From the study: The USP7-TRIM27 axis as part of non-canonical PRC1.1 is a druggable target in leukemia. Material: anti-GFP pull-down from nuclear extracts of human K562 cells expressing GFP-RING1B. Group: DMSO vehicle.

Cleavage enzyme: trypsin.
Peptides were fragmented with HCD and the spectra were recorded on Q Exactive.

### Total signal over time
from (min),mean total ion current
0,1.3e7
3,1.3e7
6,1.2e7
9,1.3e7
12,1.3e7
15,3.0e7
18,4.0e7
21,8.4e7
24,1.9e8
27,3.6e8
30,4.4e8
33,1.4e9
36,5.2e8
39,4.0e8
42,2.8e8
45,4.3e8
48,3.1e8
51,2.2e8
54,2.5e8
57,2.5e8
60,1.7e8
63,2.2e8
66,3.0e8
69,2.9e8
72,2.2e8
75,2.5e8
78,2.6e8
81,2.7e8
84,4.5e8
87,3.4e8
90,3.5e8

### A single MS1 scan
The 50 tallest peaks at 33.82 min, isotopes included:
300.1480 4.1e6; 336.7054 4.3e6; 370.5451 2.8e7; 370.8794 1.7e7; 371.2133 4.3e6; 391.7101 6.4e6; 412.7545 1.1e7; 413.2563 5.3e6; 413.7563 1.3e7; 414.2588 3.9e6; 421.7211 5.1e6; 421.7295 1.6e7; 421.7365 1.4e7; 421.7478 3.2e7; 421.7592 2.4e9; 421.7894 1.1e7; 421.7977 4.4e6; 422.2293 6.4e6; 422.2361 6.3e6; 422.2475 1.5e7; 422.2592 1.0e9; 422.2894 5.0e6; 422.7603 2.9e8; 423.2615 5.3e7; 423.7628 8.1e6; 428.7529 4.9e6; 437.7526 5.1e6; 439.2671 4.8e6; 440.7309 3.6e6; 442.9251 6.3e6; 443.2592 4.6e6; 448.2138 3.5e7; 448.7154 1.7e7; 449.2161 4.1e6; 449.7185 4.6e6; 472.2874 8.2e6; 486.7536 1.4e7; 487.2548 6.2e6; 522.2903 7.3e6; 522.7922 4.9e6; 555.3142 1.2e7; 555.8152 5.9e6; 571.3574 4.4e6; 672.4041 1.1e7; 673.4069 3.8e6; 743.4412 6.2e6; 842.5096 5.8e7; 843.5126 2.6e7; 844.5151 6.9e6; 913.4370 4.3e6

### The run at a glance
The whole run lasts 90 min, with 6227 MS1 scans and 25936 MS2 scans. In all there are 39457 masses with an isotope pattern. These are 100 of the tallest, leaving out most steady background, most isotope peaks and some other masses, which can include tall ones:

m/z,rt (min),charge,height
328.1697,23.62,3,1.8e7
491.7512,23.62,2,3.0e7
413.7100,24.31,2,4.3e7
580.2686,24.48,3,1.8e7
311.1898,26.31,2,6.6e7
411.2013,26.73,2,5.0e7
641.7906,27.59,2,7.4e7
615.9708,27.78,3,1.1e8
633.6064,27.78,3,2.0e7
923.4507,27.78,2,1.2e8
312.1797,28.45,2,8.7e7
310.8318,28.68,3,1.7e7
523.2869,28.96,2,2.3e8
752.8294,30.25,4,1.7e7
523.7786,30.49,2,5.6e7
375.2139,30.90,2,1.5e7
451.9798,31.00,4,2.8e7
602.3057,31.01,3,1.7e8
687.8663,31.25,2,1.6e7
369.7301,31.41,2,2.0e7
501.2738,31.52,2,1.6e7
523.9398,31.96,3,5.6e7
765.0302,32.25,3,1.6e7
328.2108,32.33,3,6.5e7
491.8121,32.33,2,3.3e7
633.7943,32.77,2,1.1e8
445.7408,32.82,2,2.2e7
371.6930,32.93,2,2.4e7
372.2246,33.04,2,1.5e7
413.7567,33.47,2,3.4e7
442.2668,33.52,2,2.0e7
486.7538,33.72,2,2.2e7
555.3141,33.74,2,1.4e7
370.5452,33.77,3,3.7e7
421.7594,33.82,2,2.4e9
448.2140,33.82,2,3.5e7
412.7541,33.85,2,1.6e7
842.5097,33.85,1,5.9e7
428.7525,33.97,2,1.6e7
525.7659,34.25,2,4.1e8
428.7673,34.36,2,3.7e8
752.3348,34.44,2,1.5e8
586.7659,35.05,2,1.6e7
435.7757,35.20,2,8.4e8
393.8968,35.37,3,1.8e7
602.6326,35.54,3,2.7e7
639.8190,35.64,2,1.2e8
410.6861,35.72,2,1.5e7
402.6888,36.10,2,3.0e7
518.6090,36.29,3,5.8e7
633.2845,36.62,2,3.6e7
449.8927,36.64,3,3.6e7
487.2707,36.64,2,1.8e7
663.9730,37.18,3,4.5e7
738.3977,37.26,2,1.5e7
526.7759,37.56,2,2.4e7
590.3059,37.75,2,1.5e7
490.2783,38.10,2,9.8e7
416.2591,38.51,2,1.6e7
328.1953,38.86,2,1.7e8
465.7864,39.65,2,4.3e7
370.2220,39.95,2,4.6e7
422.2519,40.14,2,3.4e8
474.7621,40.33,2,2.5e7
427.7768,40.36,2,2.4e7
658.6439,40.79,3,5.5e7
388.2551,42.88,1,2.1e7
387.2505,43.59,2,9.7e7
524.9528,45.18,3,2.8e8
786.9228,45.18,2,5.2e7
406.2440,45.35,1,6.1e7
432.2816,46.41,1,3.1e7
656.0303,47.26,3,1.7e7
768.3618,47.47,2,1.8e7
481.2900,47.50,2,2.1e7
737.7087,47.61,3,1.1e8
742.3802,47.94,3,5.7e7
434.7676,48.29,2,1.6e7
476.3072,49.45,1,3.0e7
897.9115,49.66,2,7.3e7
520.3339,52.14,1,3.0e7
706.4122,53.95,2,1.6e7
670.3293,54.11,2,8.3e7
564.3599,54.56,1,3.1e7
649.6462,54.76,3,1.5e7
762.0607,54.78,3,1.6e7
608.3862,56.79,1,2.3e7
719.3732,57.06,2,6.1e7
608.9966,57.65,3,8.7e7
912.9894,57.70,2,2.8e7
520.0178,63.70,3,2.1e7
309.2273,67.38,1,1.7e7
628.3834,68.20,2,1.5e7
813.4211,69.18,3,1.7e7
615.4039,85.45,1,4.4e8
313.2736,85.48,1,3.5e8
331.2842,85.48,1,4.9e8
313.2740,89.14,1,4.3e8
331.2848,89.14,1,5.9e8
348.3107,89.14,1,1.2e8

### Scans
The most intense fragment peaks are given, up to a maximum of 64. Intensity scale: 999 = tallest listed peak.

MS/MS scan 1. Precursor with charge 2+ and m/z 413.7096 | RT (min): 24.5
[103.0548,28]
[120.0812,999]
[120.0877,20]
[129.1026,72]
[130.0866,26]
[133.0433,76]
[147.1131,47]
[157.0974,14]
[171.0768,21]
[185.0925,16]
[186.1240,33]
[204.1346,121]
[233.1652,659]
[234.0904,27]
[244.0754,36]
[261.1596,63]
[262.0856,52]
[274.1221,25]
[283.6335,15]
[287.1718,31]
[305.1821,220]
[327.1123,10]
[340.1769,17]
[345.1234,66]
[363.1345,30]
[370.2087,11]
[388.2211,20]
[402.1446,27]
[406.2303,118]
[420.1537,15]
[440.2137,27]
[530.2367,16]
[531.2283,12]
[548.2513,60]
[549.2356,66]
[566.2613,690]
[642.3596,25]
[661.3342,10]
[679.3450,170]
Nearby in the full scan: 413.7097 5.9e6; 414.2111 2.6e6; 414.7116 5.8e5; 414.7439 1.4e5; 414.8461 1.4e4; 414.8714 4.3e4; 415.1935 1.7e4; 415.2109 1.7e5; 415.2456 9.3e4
Assignments:
| m/z | ion |
|---|---|
| 120.0812 | imm(F) |
| 129.1026 | y_1-H2O |
| 130.0866 | y_1-NH3 |
| 133.0433 | imm(C(cam)) |
| 147.1131 | y_1 |
| 186.1240 | y_2-H2O |
| 204.1346 | y_2 |
| 233.1652 | a_2 |
| 234.0904 | internal-C(cam)T-CO |
| 244.0754 | internal-C(cam)T-H2O |
| 261.1596 | b_2 |
| 262.0856 | internal-C(cam)T |
| 274.1221 | internal-IC(cam) |
| 283.6335 | y_5++ |
| 287.1718 | y_3-H2O |
| 305.1821 | y_3 |
| 340.1769 | y_6++ |
| 345.1234 | internal-C(cam)TT-H2O |
| 363.1345 | internal-C(cam)TT |
| 388.2211 | y_4-H2O |
| 406.2303 | y_4 |
| 420.1537 | internal-C(cam)TTG |
| 548.2513 | y_5-H2O |
| 549.2356 | y_5-NH3 |
| 566.2613 | y_5 |
| 661.3342 | y_6-H2O |
| 679.3450 | y_6 |
Possible identities:
1) FIC(cam)TTGK, probability 99%

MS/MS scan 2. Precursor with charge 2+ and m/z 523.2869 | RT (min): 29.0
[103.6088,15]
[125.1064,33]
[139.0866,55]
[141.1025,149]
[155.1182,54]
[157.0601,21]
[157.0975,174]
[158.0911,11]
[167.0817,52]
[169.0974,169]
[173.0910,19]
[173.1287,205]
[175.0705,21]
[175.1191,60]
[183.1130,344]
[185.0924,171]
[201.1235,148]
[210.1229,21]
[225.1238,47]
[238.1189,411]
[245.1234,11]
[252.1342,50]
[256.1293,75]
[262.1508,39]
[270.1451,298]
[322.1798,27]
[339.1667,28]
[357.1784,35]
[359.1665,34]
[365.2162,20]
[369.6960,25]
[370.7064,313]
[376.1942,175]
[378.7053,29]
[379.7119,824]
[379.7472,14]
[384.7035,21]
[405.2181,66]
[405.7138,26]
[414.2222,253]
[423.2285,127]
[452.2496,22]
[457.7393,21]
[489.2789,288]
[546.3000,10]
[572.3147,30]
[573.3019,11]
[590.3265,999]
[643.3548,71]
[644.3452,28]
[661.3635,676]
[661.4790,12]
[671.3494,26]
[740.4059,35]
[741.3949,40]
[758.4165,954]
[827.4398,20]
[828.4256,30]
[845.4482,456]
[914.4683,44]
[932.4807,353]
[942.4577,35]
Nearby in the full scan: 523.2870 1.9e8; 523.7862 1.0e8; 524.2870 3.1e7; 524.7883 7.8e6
Assignments:
| m/z | ion |
|---|---|
| 141.1025 | internal-PA-CO |
| 157.0601 | internal-SS-H2O |
| 157.0975 | internal-SP-CO |
| 158.0911 | y_1-NH3 |
| 167.0817 | internal-SP-H2O |
| 169.0974 | internal-PA |
| 173.0910 | internal-AT |
| 173.1287 | a_2 |
| 175.0705 | internal-SS |
| 175.1191 | y_1 |
| 183.1130 | b_2-H2O |
| 185.0924 | internal-SP |
| 201.1235 | b_2 |
| 238.1189 | internal-SPA-H2O |
| 245.1234 | y_2-NH3 |
| 256.1293 | internal-SPA |
| 262.1508 | y_2 |
| 270.1451 | b_3-H2O |
| 322.1798 | y_6-H2O++ |
| 357.1784 | internal-SPAT |
| 359.1665 | y_3-NH3 |
| 370.7064 | y_7-H2O++ |
| 376.1942 | y_3 |
| 379.7119 | y_7++ |
| 414.2222 | y_8-H2O++ |
| 423.2285 | y_8++ |
| 457.7393 | y_9-H2O++ |
| 489.2789 | y_4 |
| 572.3147 | y_5-H2O |
| 573.3019 | y_5-NH3 |
| 590.3265 | y_5 |
| 643.3548 | y_6-H2O |
| 661.3635 | y_6 |
| 740.4059 | y_7-H2O |
| 741.3949 | y_7-NH3 |
| 758.4165 | y_7 |
| 827.4398 | y_8-H2O |
| 828.4256 | y_8-NH3 |
| 845.4482 | y_8 |
| 914.4683 | y_9-H2O |
| 932.4807 | y_9 |
Possible identities:
1) LSSPATLNSR, probability 99%

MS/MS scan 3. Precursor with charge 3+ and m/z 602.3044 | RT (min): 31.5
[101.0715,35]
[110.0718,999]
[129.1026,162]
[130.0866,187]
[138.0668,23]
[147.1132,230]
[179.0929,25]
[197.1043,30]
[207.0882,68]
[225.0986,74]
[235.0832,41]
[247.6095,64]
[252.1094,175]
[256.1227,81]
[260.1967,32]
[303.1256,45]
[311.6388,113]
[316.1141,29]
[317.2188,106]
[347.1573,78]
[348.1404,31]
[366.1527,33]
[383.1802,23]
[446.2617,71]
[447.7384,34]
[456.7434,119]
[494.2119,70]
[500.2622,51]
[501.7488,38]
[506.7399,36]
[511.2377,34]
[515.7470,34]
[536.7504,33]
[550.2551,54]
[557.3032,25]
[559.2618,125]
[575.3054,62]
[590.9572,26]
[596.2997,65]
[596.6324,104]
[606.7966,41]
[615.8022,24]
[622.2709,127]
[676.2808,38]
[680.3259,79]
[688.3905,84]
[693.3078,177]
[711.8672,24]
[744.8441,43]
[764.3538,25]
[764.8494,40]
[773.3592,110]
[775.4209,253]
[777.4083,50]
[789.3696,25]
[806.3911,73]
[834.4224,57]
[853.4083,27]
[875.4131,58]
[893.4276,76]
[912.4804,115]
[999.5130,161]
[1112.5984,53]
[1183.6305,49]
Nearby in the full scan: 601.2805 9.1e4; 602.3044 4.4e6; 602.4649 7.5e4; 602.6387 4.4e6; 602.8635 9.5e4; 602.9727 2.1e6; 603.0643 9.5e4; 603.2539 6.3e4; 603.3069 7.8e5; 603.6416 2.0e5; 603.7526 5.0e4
Assignments:
| m/z | ion |
|---|---|
| 101.0715 | imm(Q) |
| 110.0718 | imm(H) |
| 129.1026 | y_1-H2O |
| 130.0866 | y_1-NH3 |
| 147.1132 | y_1 |
| 197.1043 | internal-SH-CO |
| 207.0882 | internal-SH-H2O |
| 225.0986 | internal-SH |
| 235.0832 | b_2-NH3 |
| 247.6095 | b_4++ |
| 252.1094 | b_2 |
| 260.1967 | y_2 |
| 303.1256 | b_5-NH3++ |
| 311.6388 | b_5++ |
| 316.1141 | internal-EEG |
| 317.2188 | y_3 |
| 347.1573 | b_6++ |
| 348.1404 | b_3-H2O |
| 366.1527 | b_3 |
| 446.2617 | y_4 |
| 447.7384 | y_8-H2O++ |
| 456.7434 | y_8++ |
| 494.2119 | b_4 |
| 500.2622 | y_9++ |
| 506.7399 | b_9-H2O++ |
| 515.7470 | b_9++ |
| 550.2551 | b_10-H2O++ |
| 559.2618 | b_10++ |
| 575.3054 | y_5 |
| 596.2997 | parent-H2O+++ |
| 596.6324 | parent-NH3+++ |
| 606.7966 | b_11-H2O++ |
| 615.8022 | b_11++ |
| 622.2709 | b_5 |
| 676.2808 | b_6-NH3 |
| 680.3259 | b_12++ |
| 688.3905 | y_6 |
| 693.3078 | b_6 |
| 711.8672 | y_13-NH3++ |
| 744.8441 | b_13++ |
| 764.3538 | b_14-H2O++ |
| 764.8494 | b_14-NH3++ |
| 773.3592 | b_14++ |
| 775.4209 | y_7 |
| 777.4083 | y_14++ |
| 789.3696 | b_7-NH3 |
| 806.3911 | b_7 |
| 834.4224 | y_15++ |
| 875.4131 | b_8-H2O |
| 893.4276 | b_8 |
| 912.4804 | y_8 |
| 999.5130 | y_9 |
| 1112.5984 | y_10 |
| 1183.6305 | y_11 |
Possible identities:
1) HNNQQALSHSIEEGLK, probability 99%

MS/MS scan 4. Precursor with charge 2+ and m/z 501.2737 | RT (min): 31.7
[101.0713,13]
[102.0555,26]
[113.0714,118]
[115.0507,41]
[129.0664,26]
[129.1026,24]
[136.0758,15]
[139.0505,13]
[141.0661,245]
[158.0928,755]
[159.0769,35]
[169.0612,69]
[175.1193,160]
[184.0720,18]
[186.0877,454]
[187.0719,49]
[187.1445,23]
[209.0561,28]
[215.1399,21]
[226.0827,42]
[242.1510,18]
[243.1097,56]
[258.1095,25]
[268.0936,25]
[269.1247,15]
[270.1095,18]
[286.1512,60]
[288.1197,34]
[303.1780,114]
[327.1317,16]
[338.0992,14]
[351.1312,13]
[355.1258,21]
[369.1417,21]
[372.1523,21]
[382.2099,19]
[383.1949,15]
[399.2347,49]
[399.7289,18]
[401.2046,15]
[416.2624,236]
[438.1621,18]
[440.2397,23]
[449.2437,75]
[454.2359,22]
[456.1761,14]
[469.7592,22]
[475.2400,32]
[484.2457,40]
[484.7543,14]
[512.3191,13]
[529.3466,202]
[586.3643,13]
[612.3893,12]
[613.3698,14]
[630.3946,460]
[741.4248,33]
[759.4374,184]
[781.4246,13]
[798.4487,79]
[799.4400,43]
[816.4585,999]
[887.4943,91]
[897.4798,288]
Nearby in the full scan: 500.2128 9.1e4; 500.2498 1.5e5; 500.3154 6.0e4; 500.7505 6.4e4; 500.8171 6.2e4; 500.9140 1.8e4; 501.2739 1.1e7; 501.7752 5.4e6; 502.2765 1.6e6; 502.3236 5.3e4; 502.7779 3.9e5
Assignments:
| m/z | ion |
|---|---|
| 101.0713 | imm(Q) |
| 102.0555 | imm(E) |
| 129.0664 | internal-AG |
| 158.0928 | a_2 |
| 159.0769 | internal-GE-CO |
| 169.0612 | b_2-NH3 |
| 175.1193 | y_1 |
| 186.0877 | b_2 |
| 187.0719 | internal-GE |
| 187.1445 | internal-TL-CO |
| 215.1399 | internal-TL |
| 226.0827 | b_3-NH3 |
| 242.1510 | internal-LQ |
| 243.1097 | b_3 |
| 258.1095 | internal-AGE |
| 270.1095 | internal-GET-H2O |
| 286.1512 | y_2-NH3 |
| 288.1197 | internal-GET |
| 303.1780 | y_2 |
| 355.1258 | b_4-NH3 |
| 372.1523 | b_4 |
| 399.2347 | y_3-NH3 |
| 399.7289 | y_7-H2O++ |
| 401.2046 | internal-GETL |
| 416.2624 | y_3 |
| 456.1761 | b_5-NH3 |
| 512.3191 | y_4-NH3 |
| 529.3466 | y_4 |
| 612.3893 | y_5-H2O |
| 613.3698 | y_5-NH3 |
| 630.3946 | y_5 |
| 741.4248 | y_6-H2O |
| 759.4374 | y_6 |
| 798.4487 | y_7-H2O |
| 799.4400 | y_7-NH3 |
| 816.4585 | y_7 |
| 887.4943 | y_8 |
Possible identities:
1) NAGETLLQR, probability 99%

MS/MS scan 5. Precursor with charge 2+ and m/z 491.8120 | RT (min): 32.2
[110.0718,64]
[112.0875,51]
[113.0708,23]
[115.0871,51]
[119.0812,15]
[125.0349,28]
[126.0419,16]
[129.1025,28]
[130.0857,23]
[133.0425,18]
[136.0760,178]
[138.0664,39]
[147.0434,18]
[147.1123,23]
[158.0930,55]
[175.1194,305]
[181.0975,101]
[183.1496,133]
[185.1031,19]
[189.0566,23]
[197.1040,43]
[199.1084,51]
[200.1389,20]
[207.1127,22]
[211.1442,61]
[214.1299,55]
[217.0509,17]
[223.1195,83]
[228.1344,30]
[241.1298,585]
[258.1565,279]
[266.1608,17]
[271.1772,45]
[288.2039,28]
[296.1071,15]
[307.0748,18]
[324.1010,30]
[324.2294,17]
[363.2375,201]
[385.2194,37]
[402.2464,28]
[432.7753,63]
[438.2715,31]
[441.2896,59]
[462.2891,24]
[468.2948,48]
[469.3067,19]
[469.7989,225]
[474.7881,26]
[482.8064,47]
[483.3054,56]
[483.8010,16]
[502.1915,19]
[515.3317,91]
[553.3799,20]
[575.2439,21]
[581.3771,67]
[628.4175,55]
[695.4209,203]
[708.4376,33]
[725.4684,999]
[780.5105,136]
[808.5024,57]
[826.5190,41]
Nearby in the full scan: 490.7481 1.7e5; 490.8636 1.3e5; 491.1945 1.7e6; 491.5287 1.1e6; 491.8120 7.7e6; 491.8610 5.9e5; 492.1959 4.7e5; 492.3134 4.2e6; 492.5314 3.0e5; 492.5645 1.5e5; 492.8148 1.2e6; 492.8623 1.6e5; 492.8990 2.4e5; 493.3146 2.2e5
Assignments:
| m/z | ion |
|---|---|
| 112.0875 | imm(R-NH3) |
| 158.0930 | y_1-NH3 |
| 175.1194 | y_1 |
| 183.1496 | internal-PL-CO |
| 200.1389 | internal-LN-CO |
| 211.1442 | internal-PL |
| 228.1344 | internal-LN |
| 241.1298 | b_2-NH3 |
| 258.1565 | b_2 |
| 271.1772 | y_2-NH3 |
| 288.2039 | y_2 |
| 324.2294 | internal-PLL |
| 363.2375 | y_6++ |
| 385.2194 | y_3-NH3 |
| 402.2464 | y_3 |
| 432.7753 | y_7-NH3++ |
| 438.2715 | internal-PLLN |
| 441.2896 | y_7++ |
| 468.2948 | b_4 |
| 482.8064 | parent-H2O++ |
| 483.3054 | parent-H2O++ isotope |
| 515.3317 | y_4 |
| 553.3799 | a_5 |
| 581.3771 | b_5 |
| 628.4175 | y_5 |
| 695.4209 | b_6 |
| 708.4376 | y_6-NH3 |
| 725.4684 | y_6 |
| 780.5105 | a_7 |
| 808.5024 | b_7 |
Possible identities:
1) TRPLLNIR, probability 99%

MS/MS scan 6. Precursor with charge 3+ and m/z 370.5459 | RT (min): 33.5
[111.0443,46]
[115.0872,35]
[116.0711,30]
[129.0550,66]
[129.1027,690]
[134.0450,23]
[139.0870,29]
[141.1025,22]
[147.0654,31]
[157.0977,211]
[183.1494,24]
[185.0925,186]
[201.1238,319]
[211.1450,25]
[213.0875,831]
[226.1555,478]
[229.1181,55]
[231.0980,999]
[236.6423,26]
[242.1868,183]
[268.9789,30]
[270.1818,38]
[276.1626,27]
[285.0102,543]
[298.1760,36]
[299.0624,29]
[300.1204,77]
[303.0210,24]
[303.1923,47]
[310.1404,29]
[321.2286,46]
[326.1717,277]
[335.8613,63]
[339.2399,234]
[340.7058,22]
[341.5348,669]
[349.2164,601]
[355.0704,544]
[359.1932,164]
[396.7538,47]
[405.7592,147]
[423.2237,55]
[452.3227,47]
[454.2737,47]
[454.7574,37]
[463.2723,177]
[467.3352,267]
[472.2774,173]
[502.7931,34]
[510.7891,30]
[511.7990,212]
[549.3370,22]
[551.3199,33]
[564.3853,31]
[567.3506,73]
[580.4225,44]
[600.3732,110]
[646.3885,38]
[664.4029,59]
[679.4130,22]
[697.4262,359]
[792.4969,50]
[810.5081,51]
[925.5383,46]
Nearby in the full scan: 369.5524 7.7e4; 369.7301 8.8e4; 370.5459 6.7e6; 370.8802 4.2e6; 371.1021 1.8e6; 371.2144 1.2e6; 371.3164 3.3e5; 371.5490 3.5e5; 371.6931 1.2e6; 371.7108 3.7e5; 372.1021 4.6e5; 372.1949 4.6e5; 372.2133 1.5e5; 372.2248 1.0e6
Assignments:
| m/z | ion |
|---|---|
| 129.1027 | y_1-H2O |
| 157.0977 | a_2 |
| 185.0925 | b_2 |
| 226.1555 | y_2-H2O |
| 270.1818 | a_3 |
| 298.1760 | b_3 |
| 341.5348 | y_9+++ |
| 454.7574 | y_8-NH3++ |
| 463.2723 | y_8++ |
| 502.7931 | y_9-H2O++ |
| 511.7990 | y_9++ |
| 925.5383 | y_8 |
Possible identities:
1) SPLLQEPTPK, probability 75%

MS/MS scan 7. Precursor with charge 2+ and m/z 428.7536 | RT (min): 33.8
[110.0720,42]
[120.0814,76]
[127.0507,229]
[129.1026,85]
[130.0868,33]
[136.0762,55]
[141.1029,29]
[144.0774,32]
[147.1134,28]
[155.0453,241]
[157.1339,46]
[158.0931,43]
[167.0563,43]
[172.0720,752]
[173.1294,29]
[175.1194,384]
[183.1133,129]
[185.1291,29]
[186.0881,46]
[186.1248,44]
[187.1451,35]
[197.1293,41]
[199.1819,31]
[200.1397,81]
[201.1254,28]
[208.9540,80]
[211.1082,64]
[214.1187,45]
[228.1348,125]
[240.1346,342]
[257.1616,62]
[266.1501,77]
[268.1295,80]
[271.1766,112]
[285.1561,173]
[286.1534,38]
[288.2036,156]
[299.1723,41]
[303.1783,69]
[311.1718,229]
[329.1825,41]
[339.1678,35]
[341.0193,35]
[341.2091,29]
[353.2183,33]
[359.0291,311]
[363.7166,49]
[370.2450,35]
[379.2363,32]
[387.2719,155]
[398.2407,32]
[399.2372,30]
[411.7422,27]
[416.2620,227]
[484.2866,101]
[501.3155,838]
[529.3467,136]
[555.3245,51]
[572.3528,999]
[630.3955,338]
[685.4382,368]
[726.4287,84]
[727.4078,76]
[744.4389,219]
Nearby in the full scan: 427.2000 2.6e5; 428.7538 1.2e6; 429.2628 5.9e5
Assignments:
| m/z | ion |
|---|---|
| 144.0774 | a_2 |
| 155.0453 | b_2-NH3 |
| 157.1339 | internal-LA-CO |
| 158.0931 | y_1-NH3 |
| 172.0720 | b_2 |
| 175.1194 | y_1 |
| 185.1291 | internal-LA |
| 186.0881 | internal-AN |
| 186.1248 | internal-NV-CO |
| 214.1187 | internal-NV |
| 257.1616 | a_3 |
| 268.1295 | b_3-NH3 |
| 271.1766 | y_2-NH3 |
| 285.1561 | b_3 |
| 288.2036 | y_2 |
| 299.1723 | internal-NLA |
| 339.1678 | b_4-NH3 |
| 370.2450 | y_3-NH3 |
| 387.2719 | y_3 |
| 398.2407 | internal-LANV |
| 484.2866 | y_4-NH3 |
| 501.3155 | y_4 |
| 555.3245 | y_5-NH3 |
| 572.3528 | y_5 |
| 685.4382 | y_6 |
Possible identities:
1) GNLANVIR, probability 99%
Probably co-isolated: LNTLLQR (2+), giving b_2 228.1348, y_2 303.1783, b_3 329.1825, y_3 416.2620, y_4 529.3467, y_5 630.3955, y_6 744.4389

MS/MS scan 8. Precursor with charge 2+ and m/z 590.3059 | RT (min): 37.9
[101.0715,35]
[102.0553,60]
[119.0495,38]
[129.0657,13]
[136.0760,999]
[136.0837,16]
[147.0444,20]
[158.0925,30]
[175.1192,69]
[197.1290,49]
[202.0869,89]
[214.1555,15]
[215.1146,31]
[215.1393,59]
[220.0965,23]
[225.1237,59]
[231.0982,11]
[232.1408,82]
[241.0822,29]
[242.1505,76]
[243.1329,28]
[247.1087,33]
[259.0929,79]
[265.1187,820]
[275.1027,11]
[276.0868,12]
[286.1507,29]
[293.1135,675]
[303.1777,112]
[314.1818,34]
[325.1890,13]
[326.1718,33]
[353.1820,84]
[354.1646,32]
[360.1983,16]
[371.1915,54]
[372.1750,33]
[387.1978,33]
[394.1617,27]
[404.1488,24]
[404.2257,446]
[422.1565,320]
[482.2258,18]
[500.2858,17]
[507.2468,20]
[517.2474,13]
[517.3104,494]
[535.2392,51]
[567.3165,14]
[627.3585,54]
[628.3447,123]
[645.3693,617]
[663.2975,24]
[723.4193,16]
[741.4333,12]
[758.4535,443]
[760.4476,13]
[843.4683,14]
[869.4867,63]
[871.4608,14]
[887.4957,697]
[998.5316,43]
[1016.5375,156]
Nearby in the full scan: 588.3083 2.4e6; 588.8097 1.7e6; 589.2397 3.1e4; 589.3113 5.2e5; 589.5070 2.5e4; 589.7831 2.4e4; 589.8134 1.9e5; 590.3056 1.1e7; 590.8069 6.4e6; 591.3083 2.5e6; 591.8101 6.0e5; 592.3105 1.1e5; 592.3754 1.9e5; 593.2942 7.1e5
Assignments:
| m/z | ion |
|---|---|
| 101.0715 | imm(Q) |
| 102.0553 | imm(E) |
| 129.0657 | internal-AG |
| 136.0760 | imm(Y) |
| 158.0925 | y_1-NH3 |
| 175.1192 | y_1 |
| 197.1290 | internal-IT-H2O |
| 214.1555 | internal-LQ-CO |
| 215.1146 | y_2-NH3 |
| 215.1393 | internal-IT |
| 225.1237 | internal-EL-H2O |
| 231.0982 | internal-EE-CO |
| 232.1408 | y_2 |
| 241.0822 | internal-EE-H2O |
| 242.1505 | internal-LQ |
| 243.1329 | internal-EL |
| 259.0929 | internal-EE |
| 265.1187 | a_2 |
| 275.1027 | b_2-H2O |
| 286.1507 | y_3-NH3 |
| 293.1135 | b_2 |
| 303.1777 | y_3 |
| 314.1818 | y_6-H2O++ |
| 353.1820 | internal-ELQ-H2O |
| 354.1646 | internal-EEL-H2O |
| 371.1915 | internal-ELQ |
| 372.1750 | internal-EEL |
| 387.1978 | y_4-NH3 |
| 394.1617 | a_3 |
| 404.1488 | b_3-H2O |
| 404.2257 | y_4 |
| 422.1565 | b_3 |
| 500.2858 | y_5-NH3 |
| 507.2468 | a_4 |
| 517.3104 | y_5 |
| 535.2392 | b_4 |
| 627.3585 | y_6-H2O |
| 628.3447 | y_6-NH3 |
| 645.3693 | y_6 |
| 663.2975 | b_5 |
| 741.4333 | y_7-NH3 |
| 758.4535 | y_7 |
| 869.4867 | y_8-H2O |
| 887.4957 | y_8 |
| 998.5316 | y_9-H2O |
| 1016.5375 | y_9 |
Possible identities:
1) YEELQITAGR, probability 99%

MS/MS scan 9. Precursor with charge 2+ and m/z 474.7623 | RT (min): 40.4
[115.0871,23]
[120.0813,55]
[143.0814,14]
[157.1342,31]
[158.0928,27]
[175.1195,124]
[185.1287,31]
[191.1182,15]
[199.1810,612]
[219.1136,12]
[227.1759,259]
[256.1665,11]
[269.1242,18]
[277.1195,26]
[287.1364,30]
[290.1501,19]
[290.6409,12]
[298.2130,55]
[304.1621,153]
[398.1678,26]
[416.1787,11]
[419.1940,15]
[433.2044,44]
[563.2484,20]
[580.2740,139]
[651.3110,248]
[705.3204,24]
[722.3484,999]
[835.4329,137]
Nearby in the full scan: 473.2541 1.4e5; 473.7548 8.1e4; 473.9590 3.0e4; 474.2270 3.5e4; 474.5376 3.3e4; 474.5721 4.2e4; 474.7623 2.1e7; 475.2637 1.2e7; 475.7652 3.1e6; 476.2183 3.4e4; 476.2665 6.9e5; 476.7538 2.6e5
Assignments:
| m/z | ion |
|---|---|
| 115.0871 | internal-AA-CO |
| 120.0813 | imm(F) |
| 143.0814 | internal-AA |
| 157.1342 | internal-LA-CO |
| 158.0928 | y_1-NH3 |
| 175.1195 | y_1 |
| 185.1287 | internal-LA |
| 191.1182 | internal-AF-CO |
| 199.1810 | a_2 |
| 219.1136 | internal-AF |
| 227.1759 | b_2 |
| 256.1665 | internal-LAA |
| 277.1195 | internal-FE |
| 287.1364 | y_2-NH3 |
| 290.1501 | internal-AAF |
| 290.6409 | y_4++ |
| 298.2130 | b_3 |
| 304.1621 | y_2 |
| 416.1787 | y_3-NH3 |
| 419.1940 | internal-AAFE |
| 433.2044 | y_3 |
| 563.2484 | y_4-NH3 |
| 580.2740 | y_4 |
| 651.3110 | y_5 |
| 705.3204 | y_6-NH3 |
| 722.3484 | y_6 |
| 835.4329 | y_7 |
Possible identities:
1) LLAAFEER, probability 99%

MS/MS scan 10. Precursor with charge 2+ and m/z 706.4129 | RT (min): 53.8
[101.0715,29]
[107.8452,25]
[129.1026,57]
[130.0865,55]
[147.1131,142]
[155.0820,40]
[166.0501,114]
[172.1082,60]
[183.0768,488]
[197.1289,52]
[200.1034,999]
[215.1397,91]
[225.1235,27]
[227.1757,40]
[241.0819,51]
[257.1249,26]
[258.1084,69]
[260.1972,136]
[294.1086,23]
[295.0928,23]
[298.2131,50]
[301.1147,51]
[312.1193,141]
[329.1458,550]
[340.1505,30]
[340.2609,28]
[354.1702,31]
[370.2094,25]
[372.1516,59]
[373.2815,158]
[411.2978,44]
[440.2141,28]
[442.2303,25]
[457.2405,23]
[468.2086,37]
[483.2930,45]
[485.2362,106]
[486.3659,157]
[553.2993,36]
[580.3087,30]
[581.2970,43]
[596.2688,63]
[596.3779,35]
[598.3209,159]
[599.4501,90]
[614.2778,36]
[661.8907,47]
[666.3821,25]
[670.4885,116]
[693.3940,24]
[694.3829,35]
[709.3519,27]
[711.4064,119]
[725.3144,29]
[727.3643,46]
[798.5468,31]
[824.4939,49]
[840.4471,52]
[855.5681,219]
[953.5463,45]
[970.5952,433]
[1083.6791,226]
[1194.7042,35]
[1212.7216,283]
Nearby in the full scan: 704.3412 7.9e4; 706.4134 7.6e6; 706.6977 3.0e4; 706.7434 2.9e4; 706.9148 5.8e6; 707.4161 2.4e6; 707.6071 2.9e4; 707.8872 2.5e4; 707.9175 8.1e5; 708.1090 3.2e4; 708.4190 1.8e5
Assignments:
| m/z | ion |
|---|---|
| 101.0715 | imm(Q) |
| 129.1026 | y_1-H2O |
| 130.0865 | y_1-NH3 |
| 147.1131 | y_1 |
| 172.1082 | a_2 |
| 183.0768 | b_2-NH3 |
| 200.1034 | b_2 |
| 227.1757 | internal-LL |
| 257.1249 | internal-GQA |
| 258.1084 | internal-QE |
| 260.1972 | y_2 |
| 298.2131 | internal-ALL |
| 301.1147 | internal-DGQ |
| 312.1193 | b_3-NH3 |
| 329.1458 | b_3 |
| 340.2609 | internal-LLL |
| 370.2094 | internal-GQAL |
| 372.1516 | internal-DGQA |
| 373.2815 | y_3 |
| 411.2978 | internal-ALLL |
| 442.2303 | b_4 |
| 486.3659 | y_4 |
| 596.2688 | b_6-H2O |
| 599.4501 | y_5 |
| 614.2778 | b_6 |
| 661.8907 | y_12-H2O++ |
| 670.4885 | y_6 |
| 725.3144 | b_7-NH3 |
| 798.5468 | y_7 |
| 855.5681 | y_8 |
| 970.5952 | y_9 |
| 1083.6791 | y_10 |
| 1194.7042 | y_11-H2O |
| 1212.7216 | y_11 |
Possible identities:
1) AQEIDGQALLLLK, probability 99%

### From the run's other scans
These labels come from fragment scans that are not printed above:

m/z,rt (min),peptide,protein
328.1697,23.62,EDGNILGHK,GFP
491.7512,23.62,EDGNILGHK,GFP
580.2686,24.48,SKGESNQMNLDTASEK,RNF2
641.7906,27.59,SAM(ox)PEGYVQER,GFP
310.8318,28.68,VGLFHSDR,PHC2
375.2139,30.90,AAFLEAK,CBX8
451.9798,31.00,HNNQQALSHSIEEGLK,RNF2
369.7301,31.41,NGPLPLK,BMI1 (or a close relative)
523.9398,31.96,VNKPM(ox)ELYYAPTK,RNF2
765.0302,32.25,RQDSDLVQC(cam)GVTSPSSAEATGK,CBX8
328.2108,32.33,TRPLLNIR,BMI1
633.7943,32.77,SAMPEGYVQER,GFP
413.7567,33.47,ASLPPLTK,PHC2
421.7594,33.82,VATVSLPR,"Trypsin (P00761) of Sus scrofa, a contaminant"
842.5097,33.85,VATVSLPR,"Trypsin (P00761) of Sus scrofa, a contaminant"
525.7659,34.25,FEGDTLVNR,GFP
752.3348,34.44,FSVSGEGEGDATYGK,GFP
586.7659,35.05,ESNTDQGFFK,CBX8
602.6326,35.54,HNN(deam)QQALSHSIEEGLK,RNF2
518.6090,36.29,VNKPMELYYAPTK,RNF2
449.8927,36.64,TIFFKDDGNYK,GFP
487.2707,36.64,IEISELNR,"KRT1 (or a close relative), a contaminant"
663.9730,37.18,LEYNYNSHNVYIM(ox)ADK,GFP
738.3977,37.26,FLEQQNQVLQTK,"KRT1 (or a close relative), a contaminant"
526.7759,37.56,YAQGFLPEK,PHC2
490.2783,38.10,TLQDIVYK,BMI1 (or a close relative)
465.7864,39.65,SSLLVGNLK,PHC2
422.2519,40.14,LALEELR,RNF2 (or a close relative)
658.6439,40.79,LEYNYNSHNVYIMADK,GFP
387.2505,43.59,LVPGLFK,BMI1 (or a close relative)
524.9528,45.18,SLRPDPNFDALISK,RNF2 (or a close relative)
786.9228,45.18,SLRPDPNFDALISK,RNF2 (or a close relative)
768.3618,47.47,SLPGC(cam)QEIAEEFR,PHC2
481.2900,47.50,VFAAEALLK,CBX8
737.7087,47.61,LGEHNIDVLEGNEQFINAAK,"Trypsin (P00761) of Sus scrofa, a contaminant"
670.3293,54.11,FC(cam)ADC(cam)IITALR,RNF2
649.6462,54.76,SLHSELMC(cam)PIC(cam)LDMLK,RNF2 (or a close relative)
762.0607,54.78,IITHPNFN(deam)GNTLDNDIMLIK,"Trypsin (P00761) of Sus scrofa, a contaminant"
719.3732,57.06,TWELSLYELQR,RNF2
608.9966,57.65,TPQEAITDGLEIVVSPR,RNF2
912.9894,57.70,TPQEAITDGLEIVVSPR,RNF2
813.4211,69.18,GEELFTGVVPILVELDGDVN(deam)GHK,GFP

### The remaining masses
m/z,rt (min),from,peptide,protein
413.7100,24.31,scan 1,FIC(cam)TTGK,GFP
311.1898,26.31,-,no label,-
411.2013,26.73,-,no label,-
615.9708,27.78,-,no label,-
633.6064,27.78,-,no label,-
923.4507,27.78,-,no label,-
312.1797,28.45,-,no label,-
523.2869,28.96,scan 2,LSSPATLNSR,"Trypsin (P00761) of Sus scrofa, a contaminant"
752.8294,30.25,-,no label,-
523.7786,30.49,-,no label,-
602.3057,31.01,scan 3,HNNQQALSHSIEEGLK,RNF2
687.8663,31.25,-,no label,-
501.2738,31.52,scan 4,NAGETLLQR,BCOR (or a close relative)
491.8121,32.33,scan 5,TRPLLNIR,BMI1
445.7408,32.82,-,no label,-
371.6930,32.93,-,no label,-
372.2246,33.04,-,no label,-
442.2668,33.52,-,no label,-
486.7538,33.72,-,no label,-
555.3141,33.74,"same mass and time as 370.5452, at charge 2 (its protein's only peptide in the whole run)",SPLLQEPTPK (uncertain),"ZNF174, if the peptide is right (rests on one peptide)"
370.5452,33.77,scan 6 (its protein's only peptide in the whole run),SPLLQEPTPK (uncertain),"ZNF174, if the peptide is right (rests on one peptide)"
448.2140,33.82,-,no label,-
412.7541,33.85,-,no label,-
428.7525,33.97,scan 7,GNLANVIR,SLC25A5 (or a close relative)
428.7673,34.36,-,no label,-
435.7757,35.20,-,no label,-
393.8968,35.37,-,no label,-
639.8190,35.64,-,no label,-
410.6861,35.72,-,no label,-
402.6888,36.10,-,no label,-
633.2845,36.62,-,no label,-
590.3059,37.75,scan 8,YEELQITAGR,"KRT1 (or a close relative), a contaminant"
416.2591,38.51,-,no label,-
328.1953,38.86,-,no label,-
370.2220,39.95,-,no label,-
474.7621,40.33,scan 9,LLAAFEER,CBX8
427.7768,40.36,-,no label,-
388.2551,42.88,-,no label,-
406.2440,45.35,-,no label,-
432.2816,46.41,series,"likely an ethoxylated polymer, in a series with steps of C2H4O",-
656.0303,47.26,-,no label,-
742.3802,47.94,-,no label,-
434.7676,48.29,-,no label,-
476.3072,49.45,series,"likely an ethoxylated polymer, in a series with steps of C2H4O",-
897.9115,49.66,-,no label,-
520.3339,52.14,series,"likely an ethoxylated polymer, in a series with steps of C2H4O",-
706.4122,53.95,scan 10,AQEIDGQALLLLK,PHC2 (or a close relative)
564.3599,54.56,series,"likely an ethoxylated polymer, in a series with steps of C2H4O",-
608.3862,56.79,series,"likely an ethoxylated polymer, in a series with steps of C2H4O",-
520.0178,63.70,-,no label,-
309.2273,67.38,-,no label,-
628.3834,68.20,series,"likely an ethoxylated polymer, in a series with steps of C2H4O",-
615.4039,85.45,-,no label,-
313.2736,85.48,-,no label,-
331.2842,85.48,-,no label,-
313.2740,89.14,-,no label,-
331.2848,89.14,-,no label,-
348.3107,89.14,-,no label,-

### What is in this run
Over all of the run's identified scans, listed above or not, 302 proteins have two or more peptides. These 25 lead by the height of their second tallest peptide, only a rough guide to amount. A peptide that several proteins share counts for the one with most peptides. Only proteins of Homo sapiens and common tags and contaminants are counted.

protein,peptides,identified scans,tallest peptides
"E3 ubiquitin-protein ligase RING2 (RNF2, Q99496)",26,357,3.4e8 2.8e8 1.7e8
"Trypsin (P00761, Sus scrofa), a common contaminant",13,133,2.4e9 2.3e8 1.1e8
"Green fluorescent protein (GFP, P42212, Aequorea victoria)",21,213,4.1e8 1.5e8 1.3e8
"Polycomb complex protein BMI-1 (BMI1, P35226)",16,84,9.8e7 9.7e7 6.5e7
"Polyhomeotic-like protein 2 (PHC2, Q8IXK0)",28,122,4.3e7 3.4e7 2.4e7
"Chromobox protein homolog 8 (CBX8, Q9HC52)",27,118,3.2e7 2.5e7 2.1e7
"U2 small nuclear ribonucleoprotein A' (SNRPA1, P09661)",12,43,1.8e7 1.7e7 1.3e7
"Keratin, type II cytoskeletal 1 (KRT1, P04264), a common contaminant",36,101,1.8e7 1.5e7 1.5e7
"ADP/ATP translocase 2 (SLC25A5, P05141)",19,54,1.6e7 1.3e7 1.2e7
"Keratin, type I cytoskeletal 10 (KRT10, P13645), a common contaminant",28,66,1.3e7 1.1e7 9.7e6
"Polycomb group RING finger protein 1 (PCGF1, Q9BSM1)",16,48,1.1e7 1.1e7 7.4e6
"Histone H2A.Z (H2AZ1, P0C0S5) (or a close relative)",4,9,1.2e7 1.0e7 6.2e5
"BCL-6 corepressor-like protein 1 (BCORL1, Q5H9F3)",53,110,1.0e7 9.9e6 8.2e6
"Histone H4 (H4C1, P62805)",7,20,1.0e7 9.4e6 8.0e6
"Lysine-specific demethylase 2B (KDM2B, Q8NHM5)",55,136,1.4e7 9.2e6 7.8e6
"Ubiquitin carboxyl-terminal hydrolase 7 (USP7, Q93009)",62,148,1.2e7 9.0e6 8.3e6
"Histone H1.3 (H1-3, P16402)",7,13,9.1e6 8.1e6 6.6e6
"BCL-6 corepressor (BCOR, Q6W2J9)",64,115,1.6e7 6.8e6 4.4e6
"Nucleolar RNA helicase 2 (DDX21, Q9NR30)",45,107,9.2e6 6.2e6 6.0e6
"Polycomb group RING finger protein 6 (PCGF6, Q9BYE7)",11,31,7.8e6 6.2e6 5.2e6
"Alcohol dehydrogenase 1 (ADH1, P00330, Saccharomyces cerevisiae), a common contaminant",14,30,8.8e6 5.7e6 5.7e6
"ATP-dependent RNA helicase A (DHX9, Q08211)",51,109,5.9e6 5.6e6 5.4e6
"Chromobox protein homolog 2 (CBX2, Q14781)",24,61,7.6e6 5.4e6 4.3e6
"Heterogeneous nuclear ribonucleoproteins C1/C2 (HNRNPC, P07910)",14,35,6.8e6 5.2e6 3.9e6
"Elongation factor 1-alpha 1 (EEF1A1, P68104) (or a close relative)",11,16,1.1e7 5.2e6 2.6e6